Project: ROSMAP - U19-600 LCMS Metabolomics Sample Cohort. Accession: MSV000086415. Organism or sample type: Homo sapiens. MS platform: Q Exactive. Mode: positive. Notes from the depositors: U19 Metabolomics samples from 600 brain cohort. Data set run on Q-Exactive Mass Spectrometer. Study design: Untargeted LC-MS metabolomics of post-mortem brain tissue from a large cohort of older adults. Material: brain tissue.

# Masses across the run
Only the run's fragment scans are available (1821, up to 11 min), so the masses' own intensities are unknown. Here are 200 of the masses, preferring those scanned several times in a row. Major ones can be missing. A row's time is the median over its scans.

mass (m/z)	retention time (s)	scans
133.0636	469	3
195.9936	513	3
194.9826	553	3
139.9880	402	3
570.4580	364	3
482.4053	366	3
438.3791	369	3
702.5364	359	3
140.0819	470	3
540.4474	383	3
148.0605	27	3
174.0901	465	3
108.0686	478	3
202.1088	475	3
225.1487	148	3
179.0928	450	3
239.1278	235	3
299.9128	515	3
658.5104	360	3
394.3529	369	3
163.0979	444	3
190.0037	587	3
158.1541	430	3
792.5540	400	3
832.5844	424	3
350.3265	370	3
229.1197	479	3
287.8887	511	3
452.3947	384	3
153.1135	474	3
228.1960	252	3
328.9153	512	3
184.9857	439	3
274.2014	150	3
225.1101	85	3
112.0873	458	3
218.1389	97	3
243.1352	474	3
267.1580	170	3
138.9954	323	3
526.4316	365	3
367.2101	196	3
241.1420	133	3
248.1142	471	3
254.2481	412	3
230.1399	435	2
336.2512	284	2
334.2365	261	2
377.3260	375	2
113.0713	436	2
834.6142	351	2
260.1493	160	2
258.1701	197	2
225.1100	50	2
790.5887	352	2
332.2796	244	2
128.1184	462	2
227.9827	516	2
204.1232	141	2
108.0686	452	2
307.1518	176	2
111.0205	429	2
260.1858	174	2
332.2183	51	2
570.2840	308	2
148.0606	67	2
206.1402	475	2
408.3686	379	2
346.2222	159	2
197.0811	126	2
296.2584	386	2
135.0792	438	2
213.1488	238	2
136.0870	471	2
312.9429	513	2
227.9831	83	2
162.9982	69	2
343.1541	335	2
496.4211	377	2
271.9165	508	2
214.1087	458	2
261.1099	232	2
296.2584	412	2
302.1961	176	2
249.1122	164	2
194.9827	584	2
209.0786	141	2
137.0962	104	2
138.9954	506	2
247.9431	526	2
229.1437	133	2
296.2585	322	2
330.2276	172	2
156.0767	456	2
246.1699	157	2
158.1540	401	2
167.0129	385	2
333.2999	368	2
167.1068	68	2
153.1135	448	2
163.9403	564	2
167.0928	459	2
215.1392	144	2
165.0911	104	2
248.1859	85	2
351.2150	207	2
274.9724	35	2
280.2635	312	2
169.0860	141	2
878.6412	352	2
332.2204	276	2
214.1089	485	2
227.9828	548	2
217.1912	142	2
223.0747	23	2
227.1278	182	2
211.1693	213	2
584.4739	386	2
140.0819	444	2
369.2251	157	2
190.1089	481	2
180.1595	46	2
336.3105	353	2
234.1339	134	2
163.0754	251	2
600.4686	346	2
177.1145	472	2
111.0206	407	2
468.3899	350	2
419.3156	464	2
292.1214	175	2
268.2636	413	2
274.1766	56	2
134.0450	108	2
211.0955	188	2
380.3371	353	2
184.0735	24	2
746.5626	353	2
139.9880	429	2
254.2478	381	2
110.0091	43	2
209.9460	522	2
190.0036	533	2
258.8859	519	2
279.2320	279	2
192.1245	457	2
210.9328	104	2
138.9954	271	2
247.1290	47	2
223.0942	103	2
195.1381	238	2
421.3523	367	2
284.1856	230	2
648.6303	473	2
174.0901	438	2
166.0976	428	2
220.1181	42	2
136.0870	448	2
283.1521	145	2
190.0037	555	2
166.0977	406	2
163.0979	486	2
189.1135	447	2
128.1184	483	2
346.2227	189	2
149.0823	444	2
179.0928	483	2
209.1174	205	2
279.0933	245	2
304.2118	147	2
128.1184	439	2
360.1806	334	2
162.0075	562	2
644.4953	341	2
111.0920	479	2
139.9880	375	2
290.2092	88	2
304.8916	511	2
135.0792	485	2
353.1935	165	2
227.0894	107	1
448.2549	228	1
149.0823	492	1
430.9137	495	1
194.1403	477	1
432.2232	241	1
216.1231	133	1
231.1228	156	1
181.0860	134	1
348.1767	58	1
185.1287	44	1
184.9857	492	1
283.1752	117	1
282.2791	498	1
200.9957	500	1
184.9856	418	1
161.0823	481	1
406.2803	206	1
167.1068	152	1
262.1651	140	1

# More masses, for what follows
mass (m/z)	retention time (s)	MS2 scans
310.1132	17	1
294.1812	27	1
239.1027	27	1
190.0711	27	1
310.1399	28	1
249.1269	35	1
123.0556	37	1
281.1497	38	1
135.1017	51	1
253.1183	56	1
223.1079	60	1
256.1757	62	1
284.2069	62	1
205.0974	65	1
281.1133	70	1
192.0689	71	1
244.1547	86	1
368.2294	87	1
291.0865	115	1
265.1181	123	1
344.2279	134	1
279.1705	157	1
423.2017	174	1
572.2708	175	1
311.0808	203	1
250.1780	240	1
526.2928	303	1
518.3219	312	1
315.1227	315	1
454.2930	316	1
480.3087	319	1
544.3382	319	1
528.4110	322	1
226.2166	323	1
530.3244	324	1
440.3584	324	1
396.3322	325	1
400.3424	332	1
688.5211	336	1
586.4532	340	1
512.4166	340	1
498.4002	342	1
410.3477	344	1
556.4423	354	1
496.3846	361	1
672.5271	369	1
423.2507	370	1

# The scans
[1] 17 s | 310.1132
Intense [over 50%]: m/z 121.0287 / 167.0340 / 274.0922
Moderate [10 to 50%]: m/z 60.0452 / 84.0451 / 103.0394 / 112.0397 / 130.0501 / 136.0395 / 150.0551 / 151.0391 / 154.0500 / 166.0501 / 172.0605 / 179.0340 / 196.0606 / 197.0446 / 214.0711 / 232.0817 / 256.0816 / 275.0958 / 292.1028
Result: [M+H]+ of N-acetylneuraminate (C11H19NO9); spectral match. CC(O)=NC1C(O)CC(O)(C(=O)O)OC1C(O)C(O)CO The spectrum does not separate it from Aceneuramic acid (CC(=O)NC(C(O)CC(=O)C(=O)O)C(O)C(O)C(O)CO).
Fragment ions:
- m/z 60.0452 C2H6NO+
- m/z 84.0451 C4H6NO+
- m/z 103.0394 C4H7O3+
- m/z 112.0397 C5H6NO2+
- m/z 121.0287 C7H5O2+
- m/z 130.0501 C5H8NO3+
- m/z 136.0395 C7H6NO2+
- m/z 150.0551 C8H8NO2+
- m/z 151.0391 C8H7O3+
- m/z 154.0500 C7H8NO3+
- m/z 166.0501 C8H8NO3+
- m/z 167.0340 C8H7O4+
- m/z 172.0605 C7H10NO4+
- m/z 179.0340 C9H7O4+
- m/z 196.0606 C9H10NO4+
- m/z 197.0446 C9H9O5+
- m/z 214.0711 C9H12NO5+
- m/z 232.0817 C9H14NO6+
- m/z 256.0816 C11H14NO6+
- m/z 274.0922 C11H16NO7+
- m/z 292.1028 C11H18NO8+

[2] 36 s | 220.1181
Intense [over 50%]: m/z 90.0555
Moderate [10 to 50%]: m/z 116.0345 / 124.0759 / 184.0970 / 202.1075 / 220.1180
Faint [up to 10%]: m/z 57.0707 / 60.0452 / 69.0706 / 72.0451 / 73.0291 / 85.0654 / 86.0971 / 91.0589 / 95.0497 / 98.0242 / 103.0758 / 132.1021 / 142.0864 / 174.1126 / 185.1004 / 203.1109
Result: Level 2: pantothenic acid | C9H17NO5 | [M+H]+ | CC(C)(CO)C(O)C(=O)NCCC(=O)O.
Fragment ions:
- m/z 57.0707 C4H9+
- m/z 69.0706 C5H9+
- m/z 72.0451 C3H6NO+
- m/z 73.0291 C3H5O2+
- m/z 85.0654 C5H9O+
- m/z 86.0971 C5H12N+
- m/z 90.0555 C3H8NO2+
- m/z 95.0497 C6H7O+
- m/z 98.0242 C4H4NO2+
- m/z 103.0758 C5H11O2+ from *C(O)C(C)(C)CO
- m/z 116.0345 C4H6NO3+ from *C(=O)NCCC(=O)O
- m/z 124.0759 C7H10NO+
- m/z 142.0864 C7H12NO2+
- m/z 174.1126 C8H16NO3+
- m/z 184.0970 C9H14NO3+
- m/z 202.1075 C9H16NO4+
- m/z 220.1180 C9H18NO5+ (precursor)

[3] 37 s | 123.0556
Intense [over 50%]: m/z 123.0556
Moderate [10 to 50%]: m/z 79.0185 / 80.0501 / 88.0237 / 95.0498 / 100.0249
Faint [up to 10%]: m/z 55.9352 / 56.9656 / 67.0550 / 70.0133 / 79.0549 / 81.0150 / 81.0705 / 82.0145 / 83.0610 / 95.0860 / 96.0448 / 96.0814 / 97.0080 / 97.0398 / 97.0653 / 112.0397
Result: Likely Nicotinamide, NC(=O)c1cccnc1 (C6H6N2O, [M+H]+).

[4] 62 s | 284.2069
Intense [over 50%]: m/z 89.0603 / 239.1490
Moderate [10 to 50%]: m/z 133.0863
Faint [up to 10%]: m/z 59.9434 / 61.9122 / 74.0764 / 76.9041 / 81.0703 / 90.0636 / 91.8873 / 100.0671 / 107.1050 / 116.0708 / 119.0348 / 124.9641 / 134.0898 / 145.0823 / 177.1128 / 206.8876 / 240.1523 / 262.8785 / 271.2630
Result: [M+NH4]+ of C12H26O6; best candidate, uncertain: 3,6,9,12,15-Pentaoxaheptadecan-1-ol, CCOCCOCCOCCOCCOCCO. Estimated probability 0.53.
Chance of each structure for C12H26O6 [M+NH4]+:
- 0.53 3,6,9,12,15-Pentaoxaheptadecan-1-ol, CCOCCOCCOCCOCCOCCO
- 0.47 not listed
Fragment ions:
- m/z 81.0703 C6H9+
- m/z 89.0603 C4H9O2+
- m/z 133.0863 C6H13O3+
- m/z 239.1490 C10H23O6+

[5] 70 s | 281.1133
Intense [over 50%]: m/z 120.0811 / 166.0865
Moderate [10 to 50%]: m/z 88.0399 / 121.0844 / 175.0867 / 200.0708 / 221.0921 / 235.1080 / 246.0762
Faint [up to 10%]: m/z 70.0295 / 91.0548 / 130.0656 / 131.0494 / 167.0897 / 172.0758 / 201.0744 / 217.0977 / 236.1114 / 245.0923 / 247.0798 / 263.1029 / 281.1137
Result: Putatively Asp-Phe (C13H16N2O5, [M+H]+): NC(CC(=O)O)C(O)=NC(Cc1ccccc1)C(=O)O.
Fragment ions:
- m/z 70.0295 C3H4NO+
- m/z 88.0399 C3H6NO2+
- m/z 91.0548 C7H7+ benzyl/tropylium
- m/z 120.0811 C8H10N+ phenylalanine immonium
- m/z 130.0656 C9H8N+
- m/z 131.0494 C9H7O+
- m/z 166.0865 C9H12NO2+
- m/z 172.0758 C11H10NO+
- m/z 175.0867 C10H11N2O+
- m/z 200.0708 C12H10NO2+
- m/z 217.0977 C12H13N2O2+
- m/z 221.0921 C11H13N2O3+ from *C(N)C(O)=NC(Cc1ccccc1)C(=O)O
- m/z 235.1080 C12H15N2O3+
- m/z 245.0923 C13H13N2O3+
- m/z 246.0762 C13H12NO4+
- m/z 263.1029 C13H15N2O4+
- m/z 281.1137 C13H17N2O5+ (precursor)

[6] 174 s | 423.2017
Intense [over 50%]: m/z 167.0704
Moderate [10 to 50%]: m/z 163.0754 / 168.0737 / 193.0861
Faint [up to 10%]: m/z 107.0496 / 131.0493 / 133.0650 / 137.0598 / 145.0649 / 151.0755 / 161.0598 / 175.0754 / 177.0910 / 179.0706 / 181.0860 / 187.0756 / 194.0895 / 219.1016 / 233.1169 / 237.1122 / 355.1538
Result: [M+H]+ of C22H30O8; best candidate, uncertain: 5,5'-Dimethoxysecoisolariciresinol, COc1cc(CC(CO)C(CO)Cc2cc(OC)c(O)c(OC)c2)cc(OC)c1O. Estimated probability 0.56.
Chance of each structure for C22H30O8 [M+H]+:
- 0.56 5,5'-Dimethoxysecoisolariciresinol, COc1cc(CC(CO)C(CO)Cc2cc(OC)c(O)c(OC)c2)cc(OC)c1O
- 0.04 COc1cc(CC(O)C(O)CC(O)CCc2cc(OC)c(O)c(OC)c2)ccc1O
- 0.40 not listed
Fragment ions:
- m/z 107.0496 C7H7O+
- m/z 131.0493 C9H7O+
- m/z 161.0598 C10H9O2+
- m/z 163.0754 C10H11O2+
- m/z 167.0704 C9H11O3+
- m/z 181.0860 C10H13O3+
- m/z 193.0861 C11H13O3+

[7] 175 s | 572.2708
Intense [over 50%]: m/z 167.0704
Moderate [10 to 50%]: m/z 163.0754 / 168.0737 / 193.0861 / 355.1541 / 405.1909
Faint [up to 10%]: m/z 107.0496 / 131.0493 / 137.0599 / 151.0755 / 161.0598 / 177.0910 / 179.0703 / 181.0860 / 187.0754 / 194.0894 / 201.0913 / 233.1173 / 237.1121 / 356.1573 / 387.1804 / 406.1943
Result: [M+NH4]+ of C27H38O12; a weak lead is Ssioriside, COc1cc(CC(CO)C(COC2OCC(O)C(O)C2O)Cc2cc(OC)c(O)c(OC)c2)cc(OC)c1O or something close to it. Estimated probability 0.69.
Fragment ions:
- m/z 131.0493 C9H7O+
- m/z 151.0755 C9H11O2+
- m/z 161.0598 C10H9O2+
- m/z 163.0754 C10H11O2+
- m/z 167.0704 C9H11O3+
- m/z 179.0703 C10H11O3+
- m/z 181.0860 C10H13O3+
- m/z 193.0861 C11H13O3+
- m/z 233.1173 C14H17O3+
- m/z 237.1121 C13H17O4+
- m/z 405.1909 C22H29O7+

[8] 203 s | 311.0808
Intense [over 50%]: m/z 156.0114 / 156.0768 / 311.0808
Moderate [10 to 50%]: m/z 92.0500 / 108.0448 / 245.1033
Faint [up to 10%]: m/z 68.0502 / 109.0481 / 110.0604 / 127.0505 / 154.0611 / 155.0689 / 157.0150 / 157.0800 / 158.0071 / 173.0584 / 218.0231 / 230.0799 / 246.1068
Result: C12H14N4O4S, seen as [M+H]+. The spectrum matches Sulfadimethoxine, O(C)c1nc(NS(=O)(=O)c2ccc(N)cc2)cc(OC)n1 (MSI level 2). The spectrum does not separate it from Sulfadoxine (COc1ncnc(NS(=O)(=O)c2ccc(N)cc2)c1OC).
Fragment ions:
- m/z 92.0500 C6H6N+
- m/z 108.0448 C6H6NO+
- m/z 110.0604 C6H8NO+
- m/z 127.0505 C5H7N2O2+
- m/z 154.0611 C6H8N3O2+
- m/z 156.0114 C6H6NO2S+
- m/z 156.0768 C6H10N3O2+
- m/z 218.0231 C6H8N3O4S+
- m/z 245.1033 C12H13N4O2+
- m/z 311.0808 C12H15N4O4S+ (precursor)

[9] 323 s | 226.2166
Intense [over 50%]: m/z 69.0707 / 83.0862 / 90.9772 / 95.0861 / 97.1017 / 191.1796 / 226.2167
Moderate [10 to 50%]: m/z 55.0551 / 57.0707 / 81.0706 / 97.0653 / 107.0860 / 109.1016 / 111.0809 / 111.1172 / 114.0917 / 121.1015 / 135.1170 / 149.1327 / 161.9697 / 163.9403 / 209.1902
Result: A weak lead: FA 14:1 amide, C14H27NO, [M+H]+. Estimated probability 0.59.
Fragment ions:
- m/z 55.0551 C4H7+
- m/z 57.0707 C4H9+
- m/z 69.0707 C5H9+
- m/z 81.0706 C6H9+
- m/z 83.0862 C6H11+
- m/z 95.0861 C7H11+
- m/z 97.0653 C6H9O+
- m/z 97.1017 C7H13+
- m/z 107.0860 C8H11+
- m/z 109.1016 C8H13+
- m/z 111.0809 C7H11O+
- m/z 111.1172 C8H15+
- m/z 114.0917 C6H12NO+
- m/z 121.1015 C9H13+
- m/z 149.1327 C11H17+
- m/z 191.1796 C14H23+
- m/z 209.1902 C14H25O+
- m/z 226.2167 C14H28NO+ (precursor)

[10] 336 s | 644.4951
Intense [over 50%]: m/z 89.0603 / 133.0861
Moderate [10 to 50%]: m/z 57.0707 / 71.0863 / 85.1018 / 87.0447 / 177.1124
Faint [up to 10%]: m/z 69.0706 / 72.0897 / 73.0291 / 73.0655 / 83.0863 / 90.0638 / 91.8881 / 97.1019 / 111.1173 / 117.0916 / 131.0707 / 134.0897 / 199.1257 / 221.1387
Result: [M+NH4]+ of C32H66O11; a weak lead is CCCCCCCCCCCCOCCOCCOCCOCCOCCOCCOCCOCCOCCOCCO or something close to it. Estimated probability 0.54.
Fragment ions:
- m/z 57.0707 C4H9+
- m/z 71.0863 C5H11+
- m/z 73.0655 C4H9O+
- m/z 85.1018 C6H13+
- m/z 87.0447 C4H7O2+
- m/z 89.0603 C4H9O2+
- m/z 97.1019 C7H13+
- m/z 111.1173 C8H15+
- m/z 117.0916 C6H13O2+
- m/z 133.0861 C6H13O3+
- m/z 177.1124 C8H17O4+

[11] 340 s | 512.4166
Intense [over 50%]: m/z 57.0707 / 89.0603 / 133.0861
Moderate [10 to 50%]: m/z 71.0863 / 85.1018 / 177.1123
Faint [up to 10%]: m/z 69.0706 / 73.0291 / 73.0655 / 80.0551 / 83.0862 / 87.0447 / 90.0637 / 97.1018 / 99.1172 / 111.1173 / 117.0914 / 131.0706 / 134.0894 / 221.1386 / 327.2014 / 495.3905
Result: [M+NH4]+ of C26H54O8; a weak lead is Dodecylheptaglycol, CCCCCCCCCCCCOCCOCCOCCOCCOCCOCCOCCO or something close to it. Estimated probability 0.54.
Fragment ions:
- m/z 57.0707 C4H9+
- m/z 69.0706 C5H9+
- m/z 71.0863 C5H11+
- m/z 85.1018 C6H13+
- m/z 87.0447 C4H7O2+
- m/z 89.0603 C4H9O2+
- m/z 111.1173 C8H15+
- m/z 117.0914 C6H13O2+
- m/z 133.0861 C6H13O3+
- m/z 177.1123 C8H17O4+
- m/z 327.2014 C14H31O8+

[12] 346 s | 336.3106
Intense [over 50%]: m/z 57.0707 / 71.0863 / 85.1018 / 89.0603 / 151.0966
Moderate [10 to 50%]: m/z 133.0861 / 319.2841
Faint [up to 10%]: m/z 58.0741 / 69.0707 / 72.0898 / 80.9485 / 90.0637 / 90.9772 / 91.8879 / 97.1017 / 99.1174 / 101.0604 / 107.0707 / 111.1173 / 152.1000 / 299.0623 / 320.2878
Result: [M+NH4]+ of C18H38O4; probably Triethylene Glycol Monododecyl Ether, CCCCCCCCCCCCOCCOCCOCCO or a near isomer. Estimated probability 0.78. Likely class: Organooxygen compounds.
Fragment ions:
- m/z 57.0707 C4H9+
- m/z 69.0707 C5H9+
- m/z 71.0863 C5H11+
- m/z 85.1018 C6H13+
- m/z 97.1017 C7H13+
- m/z 99.1174 C7H15+
- m/z 151.0966 C6H15O4+
- m/z 319.2841 C18H39O4+

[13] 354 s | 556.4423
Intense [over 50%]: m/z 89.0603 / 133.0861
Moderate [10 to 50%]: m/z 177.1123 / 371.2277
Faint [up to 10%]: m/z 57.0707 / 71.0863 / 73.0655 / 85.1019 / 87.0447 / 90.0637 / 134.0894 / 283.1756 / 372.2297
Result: [M+NH4]+ of C28H58O9; probably Octaethylene glycol monododecyl ether, CCCCCCCCCCCCOCCOCCOCCOCCOCCOCCOCCOCCO or a near isomer. Estimated probability 0.73.
Fragment ions:
- m/z 57.0707 C4H9+
- m/z 71.0863 C5H11+
- m/z 87.0447 C4H7O2+
- m/z 89.0603 C4H9O2+
- m/z 133.0861 C6H13O3+
- m/z 177.1123 C8H17O4+
- m/z 371.2277 C16H35O9+

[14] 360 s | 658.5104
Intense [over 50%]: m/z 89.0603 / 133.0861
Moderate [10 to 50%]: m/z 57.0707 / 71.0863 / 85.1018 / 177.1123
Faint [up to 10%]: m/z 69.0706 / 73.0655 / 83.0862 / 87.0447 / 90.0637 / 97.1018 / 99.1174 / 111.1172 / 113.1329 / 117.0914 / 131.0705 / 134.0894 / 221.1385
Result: [M+NH4]+ of C33H68O11; a weak lead is C13-Alcohol-10-ethoxylate, CCCCCCCCCCCCCOCCOCCOCCOCCOCCOCCOCCOCCOCCOCCO or something close to it. Estimated probability 0.53. Likely class: Organooxygen compounds.
Chance of each structure for C33H68O11 [M+NH4]+:
- 0.38 C13-Alcohol-10-ethoxylate, CCCCCCCCCCCCCOCCOCCOCCOCCOCCOCCOCCOCCOCCOCCO
- 0.04 CC(C)CCCCCCCCCCOCCOCCOCCOCCOCCOCCOCCOCCOCCOCCO
- 0.58 not listed
Fragment ions:
- m/z 57.0707 C4H9+
- m/z 71.0863 C5H11+
- m/z 73.0655 C4H9O+
- m/z 85.1018 C6H13+
- m/z 87.0447 C4H7O2+
- m/z 89.0603 C4H9O2+
- m/z 117.0914 C6H13O2+
- m/z 133.0861 C6H13O3+
- m/z 177.1123 C8H17O4+

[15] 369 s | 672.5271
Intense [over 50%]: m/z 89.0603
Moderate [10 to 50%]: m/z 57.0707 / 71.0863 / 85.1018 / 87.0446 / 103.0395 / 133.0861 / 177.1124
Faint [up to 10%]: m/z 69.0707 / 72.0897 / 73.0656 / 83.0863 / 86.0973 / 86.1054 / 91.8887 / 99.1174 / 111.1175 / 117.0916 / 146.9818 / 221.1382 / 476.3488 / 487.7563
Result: [M+NH4]+ of C34H70O11; a weak lead is CCCCCCCCCCCCCCOCCOCCOCCOCCOCCOCCOCCOCCOCCOCCO or something close to it. Estimated probability 0.59.
Fragment ions:
- m/z 57.0707 C4H9+
- m/z 71.0863 C5H11+
- m/z 73.0656 C4H9O+
- m/z 83.0863 C6H11+
- m/z 85.1018 C6H13+
- m/z 87.0446 C4H7O2+
- m/z 89.0603 C4H9O2+
- m/z 103.0395 C4H7O3+
- m/z 117.0916 C6H13O2+
- m/z 133.0861 C6H13O3+
- m/z 177.1124 C8H17O4+

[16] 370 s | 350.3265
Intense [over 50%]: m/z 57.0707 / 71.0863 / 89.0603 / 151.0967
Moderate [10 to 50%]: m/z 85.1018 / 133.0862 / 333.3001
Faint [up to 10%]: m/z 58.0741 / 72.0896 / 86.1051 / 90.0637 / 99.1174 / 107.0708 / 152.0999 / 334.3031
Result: [M+NH4]+ of C19H40O4; a weak lead is 2-[2-(2-tridecoxyethoxy)ethoxy]ethanol, CCCCCCCCCCCCCOCCOCCOCCO or something close to it. Estimated probability 0.59. Likely class: Organooxygen compounds.
Fragment ions:
- m/z 57.0707 C4H9+
- m/z 71.0863 C5H11+
- m/z 85.1018 C6H13+
- m/z 107.0708 C4H11O3+
- m/z 151.0967 C6H15O4+
- m/z 333.3001 C19H41O4+

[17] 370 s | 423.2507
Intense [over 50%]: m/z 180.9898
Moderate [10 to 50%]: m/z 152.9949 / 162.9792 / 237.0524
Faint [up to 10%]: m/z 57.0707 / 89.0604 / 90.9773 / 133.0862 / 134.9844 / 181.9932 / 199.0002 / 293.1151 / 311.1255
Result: Likely dibutyl 2-dibutoxyphosphorylbutanedioate, CCCCOC(=O)CC(C(=O)OCCCC)P(=O)(OCCCC)OCCCC (C20H39O7P, [M+H]+). Estimated probability 0.74.
Chance of each structure for C20H39O7P [M+H]+:
- 0.74 dibutyl 2-dibutoxyphosphorylbutanedioate, CCCCOC(=O)CC(C(=O)OCCCC)P(=O)(OCCCC)OCCCC
- 0.26 not listed
Fragment ions:
- m/z 89.0604 C4H9O2+
- m/z 152.9949 C3H6O5P+
- m/z 162.9792 C4H4O5P+
- m/z 180.9898 C4H6O6P+
- m/z 237.0524 C8H14O6P+
- m/z 311.1255 C12H24O7P+

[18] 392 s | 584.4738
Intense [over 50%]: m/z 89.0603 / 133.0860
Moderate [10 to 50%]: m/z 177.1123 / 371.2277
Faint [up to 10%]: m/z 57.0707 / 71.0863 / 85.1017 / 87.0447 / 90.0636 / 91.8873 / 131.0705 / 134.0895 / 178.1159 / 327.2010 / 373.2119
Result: [M+NH4]+ of C30H62O9; a weak lead is CCCCCCCCCCCCCCOCCOCCOCCOCCOCCOCCOCCOCCO or something close to it. Estimated probability 0.58.
Fragment ions:
- m/z 71.0863 C5H11+
- m/z 87.0447 C4H7O2+
- m/z 89.0603 C4H9O2+
- m/z 133.0860 C6H13O3+
- m/z 177.1123 C8H17O4+
- m/z 371.2277 C16H35O9+

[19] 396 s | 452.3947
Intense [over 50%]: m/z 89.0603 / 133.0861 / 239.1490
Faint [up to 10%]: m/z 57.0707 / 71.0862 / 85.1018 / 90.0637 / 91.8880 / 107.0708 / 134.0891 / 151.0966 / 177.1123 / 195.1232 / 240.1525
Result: [M+NH4]+ of C24H50O6; probably CCCCCCCCCCCCCCOCCOCCOCCOCCOCCO or a near isomer. Estimated probability 0.75.
Fragment ions:
- m/z 57.0707 C4H9+
- m/z 151.0966 C6H15O4+
- m/z 239.1490 C10H23O6+

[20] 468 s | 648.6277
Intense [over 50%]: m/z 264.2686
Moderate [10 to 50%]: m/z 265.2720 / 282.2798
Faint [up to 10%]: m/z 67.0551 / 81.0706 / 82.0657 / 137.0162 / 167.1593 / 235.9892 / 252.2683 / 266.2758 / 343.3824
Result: ceramide; Cer 18:1;O2/24:1; C42H81NO3; [M+H]+.
Fragment ions:
- m/z 81.0706 C6H9+
- m/z 82.0657 C5H8N+
- m/z 252.2683 C17H34N+
- m/z 264.2686 C18H34N+
- m/z 282.2798 C18H36NO+

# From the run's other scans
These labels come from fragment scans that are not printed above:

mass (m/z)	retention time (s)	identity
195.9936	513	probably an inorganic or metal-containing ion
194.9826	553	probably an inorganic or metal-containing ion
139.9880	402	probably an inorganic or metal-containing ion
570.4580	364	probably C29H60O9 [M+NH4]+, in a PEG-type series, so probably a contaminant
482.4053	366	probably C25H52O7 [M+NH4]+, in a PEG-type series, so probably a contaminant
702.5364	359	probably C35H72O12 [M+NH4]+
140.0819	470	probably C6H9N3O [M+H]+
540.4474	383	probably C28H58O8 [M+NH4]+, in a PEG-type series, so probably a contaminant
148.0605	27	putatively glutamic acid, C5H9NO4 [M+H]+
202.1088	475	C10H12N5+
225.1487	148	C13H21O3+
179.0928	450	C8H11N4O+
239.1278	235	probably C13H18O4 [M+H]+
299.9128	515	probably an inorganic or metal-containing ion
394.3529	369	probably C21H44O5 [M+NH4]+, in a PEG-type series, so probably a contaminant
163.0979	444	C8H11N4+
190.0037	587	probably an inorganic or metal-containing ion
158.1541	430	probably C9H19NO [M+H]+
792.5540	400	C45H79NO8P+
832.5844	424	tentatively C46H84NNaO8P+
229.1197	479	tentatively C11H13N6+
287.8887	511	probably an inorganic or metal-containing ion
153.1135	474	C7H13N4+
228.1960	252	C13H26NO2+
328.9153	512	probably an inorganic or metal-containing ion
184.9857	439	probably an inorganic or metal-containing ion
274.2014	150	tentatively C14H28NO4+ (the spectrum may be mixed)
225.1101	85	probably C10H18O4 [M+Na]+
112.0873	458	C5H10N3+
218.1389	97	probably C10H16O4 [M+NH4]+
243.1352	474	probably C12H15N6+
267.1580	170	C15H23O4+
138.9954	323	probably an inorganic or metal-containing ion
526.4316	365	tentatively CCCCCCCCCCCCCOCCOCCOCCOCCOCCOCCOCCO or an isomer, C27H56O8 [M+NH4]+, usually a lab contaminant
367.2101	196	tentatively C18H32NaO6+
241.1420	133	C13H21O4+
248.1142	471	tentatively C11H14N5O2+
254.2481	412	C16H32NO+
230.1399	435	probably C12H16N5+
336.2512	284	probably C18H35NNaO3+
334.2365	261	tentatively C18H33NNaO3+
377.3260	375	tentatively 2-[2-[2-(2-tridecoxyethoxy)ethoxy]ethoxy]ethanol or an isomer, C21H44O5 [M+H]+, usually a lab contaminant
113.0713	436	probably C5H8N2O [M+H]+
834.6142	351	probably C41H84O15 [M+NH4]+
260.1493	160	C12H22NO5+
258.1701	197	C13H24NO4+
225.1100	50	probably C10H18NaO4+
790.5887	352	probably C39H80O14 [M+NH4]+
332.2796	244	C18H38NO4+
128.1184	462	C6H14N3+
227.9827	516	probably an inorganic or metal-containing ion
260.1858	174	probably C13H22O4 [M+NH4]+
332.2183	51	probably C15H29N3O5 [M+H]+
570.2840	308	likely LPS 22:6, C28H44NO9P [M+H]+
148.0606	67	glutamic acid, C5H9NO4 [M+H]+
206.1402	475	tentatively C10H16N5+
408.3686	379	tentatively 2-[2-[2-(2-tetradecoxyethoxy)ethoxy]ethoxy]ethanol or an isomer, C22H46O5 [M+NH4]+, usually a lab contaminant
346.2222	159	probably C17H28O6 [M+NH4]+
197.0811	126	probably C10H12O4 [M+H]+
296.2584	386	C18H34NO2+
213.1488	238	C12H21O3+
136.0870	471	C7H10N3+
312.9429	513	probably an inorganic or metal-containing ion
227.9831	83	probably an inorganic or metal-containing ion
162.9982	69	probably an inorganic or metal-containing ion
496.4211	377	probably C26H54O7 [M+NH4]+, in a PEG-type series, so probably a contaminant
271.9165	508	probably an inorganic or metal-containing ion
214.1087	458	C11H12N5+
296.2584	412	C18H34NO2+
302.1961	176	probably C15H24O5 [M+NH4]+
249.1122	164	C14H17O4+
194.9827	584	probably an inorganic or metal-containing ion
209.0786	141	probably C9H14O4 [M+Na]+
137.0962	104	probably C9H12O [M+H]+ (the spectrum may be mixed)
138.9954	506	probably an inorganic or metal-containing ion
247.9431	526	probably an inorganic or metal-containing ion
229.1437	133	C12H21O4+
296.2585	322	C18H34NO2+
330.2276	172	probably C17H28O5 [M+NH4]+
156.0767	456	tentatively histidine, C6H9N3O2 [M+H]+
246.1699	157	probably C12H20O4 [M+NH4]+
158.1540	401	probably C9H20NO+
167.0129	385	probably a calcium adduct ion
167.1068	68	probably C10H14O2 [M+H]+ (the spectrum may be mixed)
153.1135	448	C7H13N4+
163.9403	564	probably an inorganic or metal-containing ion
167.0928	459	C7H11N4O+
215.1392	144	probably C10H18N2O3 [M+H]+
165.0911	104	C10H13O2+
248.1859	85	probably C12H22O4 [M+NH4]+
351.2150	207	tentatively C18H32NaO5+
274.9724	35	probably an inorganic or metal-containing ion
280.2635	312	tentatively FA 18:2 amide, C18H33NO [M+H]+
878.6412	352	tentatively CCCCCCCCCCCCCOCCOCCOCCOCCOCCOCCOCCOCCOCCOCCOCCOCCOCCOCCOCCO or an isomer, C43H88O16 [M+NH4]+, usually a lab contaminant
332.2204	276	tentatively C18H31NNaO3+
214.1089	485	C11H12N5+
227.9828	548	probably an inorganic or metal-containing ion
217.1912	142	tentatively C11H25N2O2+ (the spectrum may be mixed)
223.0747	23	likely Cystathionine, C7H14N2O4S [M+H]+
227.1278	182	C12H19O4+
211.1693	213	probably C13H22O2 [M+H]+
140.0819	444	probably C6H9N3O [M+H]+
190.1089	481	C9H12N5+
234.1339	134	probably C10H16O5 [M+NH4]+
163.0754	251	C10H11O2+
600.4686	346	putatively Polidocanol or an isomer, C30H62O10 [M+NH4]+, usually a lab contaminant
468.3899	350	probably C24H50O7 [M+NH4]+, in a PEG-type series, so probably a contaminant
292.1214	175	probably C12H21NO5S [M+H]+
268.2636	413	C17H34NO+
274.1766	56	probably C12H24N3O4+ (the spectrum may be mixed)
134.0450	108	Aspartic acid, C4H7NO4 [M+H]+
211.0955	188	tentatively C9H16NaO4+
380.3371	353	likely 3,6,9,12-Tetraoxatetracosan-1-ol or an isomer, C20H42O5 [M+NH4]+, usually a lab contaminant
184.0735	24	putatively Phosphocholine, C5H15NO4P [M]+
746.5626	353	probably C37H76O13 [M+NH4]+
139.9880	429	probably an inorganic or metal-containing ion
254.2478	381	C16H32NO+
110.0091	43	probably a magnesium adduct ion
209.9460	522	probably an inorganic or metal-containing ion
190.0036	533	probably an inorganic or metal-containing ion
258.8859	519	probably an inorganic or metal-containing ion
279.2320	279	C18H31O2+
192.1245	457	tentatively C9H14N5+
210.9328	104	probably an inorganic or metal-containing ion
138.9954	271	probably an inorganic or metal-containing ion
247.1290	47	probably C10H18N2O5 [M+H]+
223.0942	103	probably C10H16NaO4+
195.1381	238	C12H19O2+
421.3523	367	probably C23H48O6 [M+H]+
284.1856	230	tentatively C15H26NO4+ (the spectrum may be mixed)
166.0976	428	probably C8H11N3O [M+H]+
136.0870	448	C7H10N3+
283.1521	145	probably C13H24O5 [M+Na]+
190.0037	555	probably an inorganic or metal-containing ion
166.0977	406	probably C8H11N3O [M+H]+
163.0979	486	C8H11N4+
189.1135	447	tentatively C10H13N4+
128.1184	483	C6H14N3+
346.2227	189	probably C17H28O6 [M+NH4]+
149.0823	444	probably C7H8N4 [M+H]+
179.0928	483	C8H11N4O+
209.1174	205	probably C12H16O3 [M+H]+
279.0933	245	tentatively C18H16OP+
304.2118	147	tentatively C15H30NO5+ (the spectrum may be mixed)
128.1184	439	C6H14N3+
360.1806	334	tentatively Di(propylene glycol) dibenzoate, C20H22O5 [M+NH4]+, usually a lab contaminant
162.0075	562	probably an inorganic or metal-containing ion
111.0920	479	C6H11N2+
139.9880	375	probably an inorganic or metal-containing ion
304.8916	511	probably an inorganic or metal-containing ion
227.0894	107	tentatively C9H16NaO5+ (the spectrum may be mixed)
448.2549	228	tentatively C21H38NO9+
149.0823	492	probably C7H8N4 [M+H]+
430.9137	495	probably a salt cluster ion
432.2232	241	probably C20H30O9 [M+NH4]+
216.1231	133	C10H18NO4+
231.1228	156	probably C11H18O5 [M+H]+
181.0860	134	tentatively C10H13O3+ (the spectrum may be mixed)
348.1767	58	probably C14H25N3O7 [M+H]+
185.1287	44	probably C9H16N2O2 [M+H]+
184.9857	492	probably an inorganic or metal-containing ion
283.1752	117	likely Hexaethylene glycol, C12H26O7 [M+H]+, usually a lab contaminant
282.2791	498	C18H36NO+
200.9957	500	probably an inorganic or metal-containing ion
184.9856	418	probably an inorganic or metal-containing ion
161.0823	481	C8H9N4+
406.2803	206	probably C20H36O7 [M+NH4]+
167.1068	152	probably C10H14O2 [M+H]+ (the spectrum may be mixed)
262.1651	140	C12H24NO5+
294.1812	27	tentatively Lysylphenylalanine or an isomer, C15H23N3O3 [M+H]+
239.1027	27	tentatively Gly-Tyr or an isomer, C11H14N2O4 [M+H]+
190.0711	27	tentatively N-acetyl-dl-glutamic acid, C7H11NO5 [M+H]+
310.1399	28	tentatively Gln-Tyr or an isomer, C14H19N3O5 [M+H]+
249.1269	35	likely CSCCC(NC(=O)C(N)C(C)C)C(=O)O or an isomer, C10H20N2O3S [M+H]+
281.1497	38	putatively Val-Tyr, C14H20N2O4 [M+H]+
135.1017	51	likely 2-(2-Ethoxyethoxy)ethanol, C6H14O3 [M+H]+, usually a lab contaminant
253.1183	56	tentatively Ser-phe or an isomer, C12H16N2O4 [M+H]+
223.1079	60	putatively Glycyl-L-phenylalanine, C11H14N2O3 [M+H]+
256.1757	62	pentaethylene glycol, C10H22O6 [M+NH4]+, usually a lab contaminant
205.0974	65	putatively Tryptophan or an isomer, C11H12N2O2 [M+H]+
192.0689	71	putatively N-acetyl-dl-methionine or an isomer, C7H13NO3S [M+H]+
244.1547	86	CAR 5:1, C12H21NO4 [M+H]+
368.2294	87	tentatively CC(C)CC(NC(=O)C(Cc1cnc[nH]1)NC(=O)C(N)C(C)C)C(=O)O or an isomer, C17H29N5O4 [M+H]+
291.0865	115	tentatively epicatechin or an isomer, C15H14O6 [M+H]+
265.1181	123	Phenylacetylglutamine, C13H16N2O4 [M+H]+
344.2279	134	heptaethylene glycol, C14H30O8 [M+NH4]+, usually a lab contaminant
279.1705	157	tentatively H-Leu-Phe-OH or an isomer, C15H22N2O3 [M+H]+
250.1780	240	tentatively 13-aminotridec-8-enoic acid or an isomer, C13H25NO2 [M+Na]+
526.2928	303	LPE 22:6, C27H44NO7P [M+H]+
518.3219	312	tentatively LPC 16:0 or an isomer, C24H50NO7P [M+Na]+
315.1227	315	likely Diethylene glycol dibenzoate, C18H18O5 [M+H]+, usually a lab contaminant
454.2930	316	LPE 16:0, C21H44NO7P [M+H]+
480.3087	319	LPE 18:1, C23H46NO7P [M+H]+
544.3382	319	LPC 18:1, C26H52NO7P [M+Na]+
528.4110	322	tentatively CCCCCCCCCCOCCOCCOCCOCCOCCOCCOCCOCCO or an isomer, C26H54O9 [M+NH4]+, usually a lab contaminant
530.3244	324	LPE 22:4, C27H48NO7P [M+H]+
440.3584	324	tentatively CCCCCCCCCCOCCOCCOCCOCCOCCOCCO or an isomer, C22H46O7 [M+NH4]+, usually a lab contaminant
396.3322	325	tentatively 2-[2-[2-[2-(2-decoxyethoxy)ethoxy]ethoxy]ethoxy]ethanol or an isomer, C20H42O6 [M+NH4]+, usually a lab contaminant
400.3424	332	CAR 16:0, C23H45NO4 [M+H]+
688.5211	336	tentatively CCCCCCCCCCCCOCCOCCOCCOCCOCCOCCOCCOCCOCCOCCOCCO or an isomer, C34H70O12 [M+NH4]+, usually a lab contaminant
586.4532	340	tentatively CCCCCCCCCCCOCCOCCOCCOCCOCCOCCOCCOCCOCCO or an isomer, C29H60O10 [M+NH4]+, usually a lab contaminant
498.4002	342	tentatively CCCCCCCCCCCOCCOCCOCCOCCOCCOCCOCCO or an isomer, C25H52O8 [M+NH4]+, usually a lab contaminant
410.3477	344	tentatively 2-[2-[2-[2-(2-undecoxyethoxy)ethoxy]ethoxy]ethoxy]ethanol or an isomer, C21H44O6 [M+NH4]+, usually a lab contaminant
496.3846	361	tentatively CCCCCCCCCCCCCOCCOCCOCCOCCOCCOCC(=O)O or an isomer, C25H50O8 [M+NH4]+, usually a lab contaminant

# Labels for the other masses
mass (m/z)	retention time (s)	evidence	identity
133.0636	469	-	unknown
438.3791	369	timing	probably [M+NH4]+ of the molecule that gives 421.3523 (C23H48O6)
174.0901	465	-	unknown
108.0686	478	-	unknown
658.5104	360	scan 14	tentatively C13-Alcohol-10-ethoxylate or an isomer, C33H68O11 [M+NH4]+, usually a lab contaminant
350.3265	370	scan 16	tentatively 2-[2-(2-tridecoxyethoxy)ethoxy]ethanol or an isomer, C19H40O4 [M+NH4]+, usually a lab contaminant
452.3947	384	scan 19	likely CCCCCCCCCCCCCCOCCOCCOCCOCCOCCO or an isomer, C24H50O6 [M+NH4]+, usually a lab contaminant
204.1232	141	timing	probably [M+NH4]+ of the molecule that gives 209.0786 (C9H14O4)
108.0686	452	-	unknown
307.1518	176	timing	probably [M+Na]+ of the molecule that gives 302.1961 (C15H24O5)
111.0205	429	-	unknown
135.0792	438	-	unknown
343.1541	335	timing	probably [M+H]+ of the molecule that gives 360.1806 (tentatively Di(propylene glycol) dibenzoate), usually a lab contaminant
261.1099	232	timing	probably [M+Na]+ of the molecule that gives 239.1278 (C13H18O4)
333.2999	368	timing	probably [M+H]+ of the molecule that gives 350.3265 (tentatively 2-[2-(2-tridecoxyethoxy)ethoxy]ethanol or an isomer), usually a lab contaminant
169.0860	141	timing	probably [M+H-H2O]+ of the molecule that gives 209.0786 (C9H14O4)
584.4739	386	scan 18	tentatively CCCCCCCCCCCCCCOCCOCCOCCOCCOCCOCCOCCOCCO or an isomer, C30H62O9 [M+NH4]+, usually a lab contaminant
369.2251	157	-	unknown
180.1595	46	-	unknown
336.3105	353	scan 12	likely Triethylene Glycol Monododecyl Ether or an isomer, C18H38O4 [M+NH4]+, usually a lab contaminant
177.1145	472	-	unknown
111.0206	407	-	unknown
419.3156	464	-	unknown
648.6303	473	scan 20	Cer 18:1;O2/24:1, C42H81NO3 [M+H]+
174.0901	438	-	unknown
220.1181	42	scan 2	putatively pantothenic acid, C9H17NO5 [M+H]+
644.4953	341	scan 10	tentatively CCCCCCCCCCCCOCCOCCOCCOCCOCCOCCOCCOCCOCCOCCO or an isomer, C32H66O11 [M+NH4]+, usually a lab contaminant
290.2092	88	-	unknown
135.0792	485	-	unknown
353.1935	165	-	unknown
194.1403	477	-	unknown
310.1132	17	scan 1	putatively N-acetylneuraminate or an isomer, C11H19NO9 [M+H]+
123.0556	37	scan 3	likely Nicotinamide, C6H6N2O [M+H]+
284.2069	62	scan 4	tentatively 3,6,9,12,15-Pentaoxaheptadecan-1-ol, C12H26O6 [M+NH4]+, usually a lab contaminant
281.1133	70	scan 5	putatively Asp-Phe, C13H16N2O5 [M+H]+
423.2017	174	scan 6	tentatively 5,5'-Dimethoxysecoisolariciresinol, C22H30O8 [M+H]+
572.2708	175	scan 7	tentatively Ssioriside or an isomer, C27H38O12 [M+NH4]+
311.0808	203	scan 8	putatively Sulfadimethoxine or an isomer, C12H14N4O4S [M+H]+, often an added standard
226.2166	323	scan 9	tentatively FA 14:1 amide, C14H27NO [M+H]+
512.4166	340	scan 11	tentatively Dodecylheptaglycol or an isomer, C26H54O8 [M+NH4]+, usually a lab contaminant
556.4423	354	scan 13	likely Octaethylene glycol monododecyl ether or an isomer, C28H58O9 [M+NH4]+, usually a lab contaminant
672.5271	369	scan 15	tentatively CCCCCCCCCCCCCCOCCOCCOCCOCCOCCOCCOCCOCCOCCOCCO or an isomer, C34H70O11 [M+NH4]+, usually a lab contaminant
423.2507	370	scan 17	likely dibutyl 2-dibutoxyphosphorylbutanedioate, C20H39O7P [M+H]+, usually a lab contaminant

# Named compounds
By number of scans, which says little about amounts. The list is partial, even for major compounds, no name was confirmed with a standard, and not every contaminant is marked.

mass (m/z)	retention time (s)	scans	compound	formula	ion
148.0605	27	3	putatively glutamic acid	C5H9NO4	[M+H]+
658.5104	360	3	tentatively C13-Alcohol-10-ethoxylate or an isomer, usually a lab contaminant	C33H68O11	[M+NH4]+
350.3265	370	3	tentatively 2-[2-(2-tridecoxyethoxy)ethoxy]ethanol or an isomer, usually a lab contaminant	C19H40O4	[M+NH4]+
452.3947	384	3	likely CCCCCCCCCCCCCCOCCOCCOCCOCCOCCO or an isomer, usually a lab contaminant	C24H50O6	[M+NH4]+
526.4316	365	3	tentatively CCCCCCCCCCCCCOCCOCCOCCOCCOCCOCCOCCO or an isomer, usually a lab contaminant	C27H56O8	[M+NH4]+
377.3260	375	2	tentatively 2-[2-[2-(2-tridecoxyethoxy)ethoxy]ethoxy]ethanol or an isomer, usually a lab contaminant	C21H44O5	[M+H]+
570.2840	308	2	likely LPS 22:6	C28H44NO9P	[M+H]+
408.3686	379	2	tentatively 2-[2-[2-(2-tetradecoxyethoxy)ethoxy]ethoxy]ethanol or an isomer, usually a lab contaminant	C22H46O5	[M+NH4]+
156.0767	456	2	tentatively histidine	C6H9N3O2	[M+H]+
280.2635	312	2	tentatively FA 18:2 amide	C18H33NO	[M+H]+
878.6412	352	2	tentatively CCCCCCCCCCCCCOCCOCCOCCOCCOCCOCCOCCOCCOCCOCCOCCOCCOCCOCCOCCO or an isomer, usually a lab contaminant	C43H88O16	[M+NH4]+
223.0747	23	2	likely Cystathionine	C7H14N2O4S	[M+H]+
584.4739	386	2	tentatively CCCCCCCCCCCCCCOCCOCCOCCOCCOCCOCCOCCOCCO or an isomer, usually a lab contaminant	C30H62O9	[M+NH4]+
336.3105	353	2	likely Triethylene Glycol Monododecyl Ether or an isomer, usually a lab contaminant	C18H38O4	[M+NH4]+
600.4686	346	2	putatively Polidocanol or an isomer, usually a lab contaminant	C30H62O10	[M+NH4]+
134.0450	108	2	Aspartic acid	C4H7NO4	[M+H]+
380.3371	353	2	likely 3,6,9,12-Tetraoxatetracosan-1-ol or an isomer, usually a lab contaminant	C20H42O5	[M+NH4]+
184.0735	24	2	putatively Phosphocholine	C5H15NO4P	[M]+
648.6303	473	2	Cer 18:1;O2/24:1	C42H81NO3	[M+H]+
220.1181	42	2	putatively pantothenic acid	C9H17NO5	[M+H]+
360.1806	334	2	tentatively Di(propylene glycol) dibenzoate, usually a lab contaminant	C20H22O5	[M+NH4]+
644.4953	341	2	tentatively CCCCCCCCCCCCOCCOCCOCCOCCOCCOCCOCCOCCOCCOCCO or an isomer, usually a lab contaminant	C32H66O11	[M+NH4]+
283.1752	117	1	likely Hexaethylene glycol, usually a lab contaminant	C12H26O7	[M+H]+
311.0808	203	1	putatively Sulfadimethoxine or an isomer, often an added standard	C12H14N4O4S	[M+H]+
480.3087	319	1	LPE 18:1	C23H46NO7P	[M+H]+
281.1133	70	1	putatively Asp-Phe	C13H16N2O5	[M+H]+
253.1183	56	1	tentatively Ser-phe or an isomer	C12H16N2O4	[M+H]+
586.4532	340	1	tentatively CCCCCCCCCCCOCCOCCOCCOCCOCCOCCOCCOCCOCCO or an isomer, usually a lab contaminant	C29H60O10	[M+NH4]+
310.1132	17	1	putatively N-acetylneuraminate or an isomer	C11H19NO9	[M+H]+
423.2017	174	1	tentatively 5,5'-Dimethoxysecoisolariciresinol	C22H30O8	[M+H]+
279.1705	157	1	tentatively H-Leu-Phe-OH or an isomer	C15H22N2O3	[M+H]+
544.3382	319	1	LPC 18:1	C26H52NO7P	[M+Na]+
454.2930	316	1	LPE 16:0	C21H44NO7P	[M+H]+
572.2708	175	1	tentatively Ssioriside or an isomer	C27H38O12	[M+NH4]+
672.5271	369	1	tentatively CCCCCCCCCCCCCCOCCOCCOCCOCCOCCOCCOCCOCCOCCOCCO or an isomer, usually a lab contaminant	C34H70O11	[M+NH4]+
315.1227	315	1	likely Diethylene glycol dibenzoate, usually a lab contaminant	C18H18O5	[M+H]+
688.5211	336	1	tentatively CCCCCCCCCCCCOCCOCCOCCOCCOCCOCCOCCOCCOCCOCCOCCO or an isomer, usually a lab contaminant	C34H70O12	[M+NH4]+
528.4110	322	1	tentatively CCCCCCCCCCOCCOCCOCCOCCOCCOCCOCCOCCO or an isomer, usually a lab contaminant	C26H54O9	[M+NH4]+
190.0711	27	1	tentatively N-acetyl-dl-glutamic acid	C7H11NO5	[M+H]+
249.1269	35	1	likely CSCCC(NC(=O)C(N)C(C)C)C(=O)O or an isomer	C10H20N2O3S	[M+H]+
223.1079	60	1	putatively Glycyl-L-phenylalanine	C11H14N2O3	[M+H]+
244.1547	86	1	CAR 5:1	C12H21NO4	[M+H]+
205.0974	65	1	putatively Tryptophan or an isomer	C11H12N2O2	[M+H]+
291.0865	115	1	tentatively epicatechin or an isomer	C15H14O6	[M+H]+
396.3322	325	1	tentatively 2-[2-[2-[2-(2-decoxyethoxy)ethoxy]ethoxy]ethoxy]ethanol or an isomer, usually a lab contaminant	C20H42O6	[M+NH4]+
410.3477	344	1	tentatively 2-[2-[2-[2-(2-undecoxyethoxy)ethoxy]ethoxy]ethoxy]ethanol or an isomer, usually a lab contaminant	C21H44O6	[M+NH4]+
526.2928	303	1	LPE 22:6	C27H44NO7P	[M+H]+
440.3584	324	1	tentatively CCCCCCCCCCOCCOCCOCCOCCOCCOCCO or an isomer, usually a lab contaminant	C22H46O7	[M+NH4]+
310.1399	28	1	tentatively Gln-Tyr or an isomer	C14H19N3O5	[M+H]+
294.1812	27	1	tentatively Lysylphenylalanine or an isomer	C15H23N3O3	[M+H]+
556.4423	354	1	likely Octaethylene glycol monododecyl ether or an isomer, usually a lab contaminant	C28H58O9	[M+NH4]+
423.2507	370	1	likely dibutyl 2-dibutoxyphosphorylbutanedioate, usually a lab contaminant	C20H39O7P	[M+H]+
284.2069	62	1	tentatively 3,6,9,12,15-Pentaoxaheptadecan-1-ol, usually a lab contaminant	C12H26O6	[M+NH4]+
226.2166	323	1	tentatively FA 14:1 amide	C14H27NO	[M+H]+
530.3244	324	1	LPE 22:4	C27H48NO7P	[M+H]+
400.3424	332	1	CAR 16:0	C23H45NO4	[M+H]+
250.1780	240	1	tentatively 13-aminotridec-8-enoic acid or an isomer	C13H25NO2	[M+Na]+
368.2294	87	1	tentatively CC(C)CC(NC(=O)C(Cc1cnc[nH]1)NC(=O)C(N)C(C)C)C(=O)O or an isomer	C17H29N5O4	[M+H]+
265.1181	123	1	Phenylacetylglutamine	C13H16N2O4	[M+H]+
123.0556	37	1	likely Nicotinamide	C6H6N2O	[M+H]+
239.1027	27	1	tentatively Gly-Tyr or an isomer	C11H14N2O4	[M+H]+
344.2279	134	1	heptaethylene glycol, usually a lab contaminant	C14H30O8	[M+NH4]+
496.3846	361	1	tentatively CCCCCCCCCCCCCOCCOCCOCCOCCOCCOCC(=O)O or an isomer, usually a lab contaminant	C25H50O8	[M+NH4]+
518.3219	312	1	tentatively LPC 16:0 or an isomer	C24H50NO7P	[M+Na]+
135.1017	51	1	likely 2-(2-Ethoxyethoxy)ethanol, usually a lab contaminant	C6H14O3	[M+H]+
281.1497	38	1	putatively Val-Tyr	C14H20N2O4	[M+H]+
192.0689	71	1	putatively N-acetyl-dl-methionine or an isomer	C7H13NO3S	[M+H]+
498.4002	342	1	tentatively CCCCCCCCCCCOCCOCCOCCOCCOCCOCCOCCO or an isomer, usually a lab contaminant	C25H52O8	[M+NH4]+
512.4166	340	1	tentatively Dodecylheptaglycol or an isomer, usually a lab contaminant	C26H54O8	[M+NH4]+
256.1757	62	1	pentaethylene glycol, usually a lab contaminant	C10H22O6	[M+NH4]+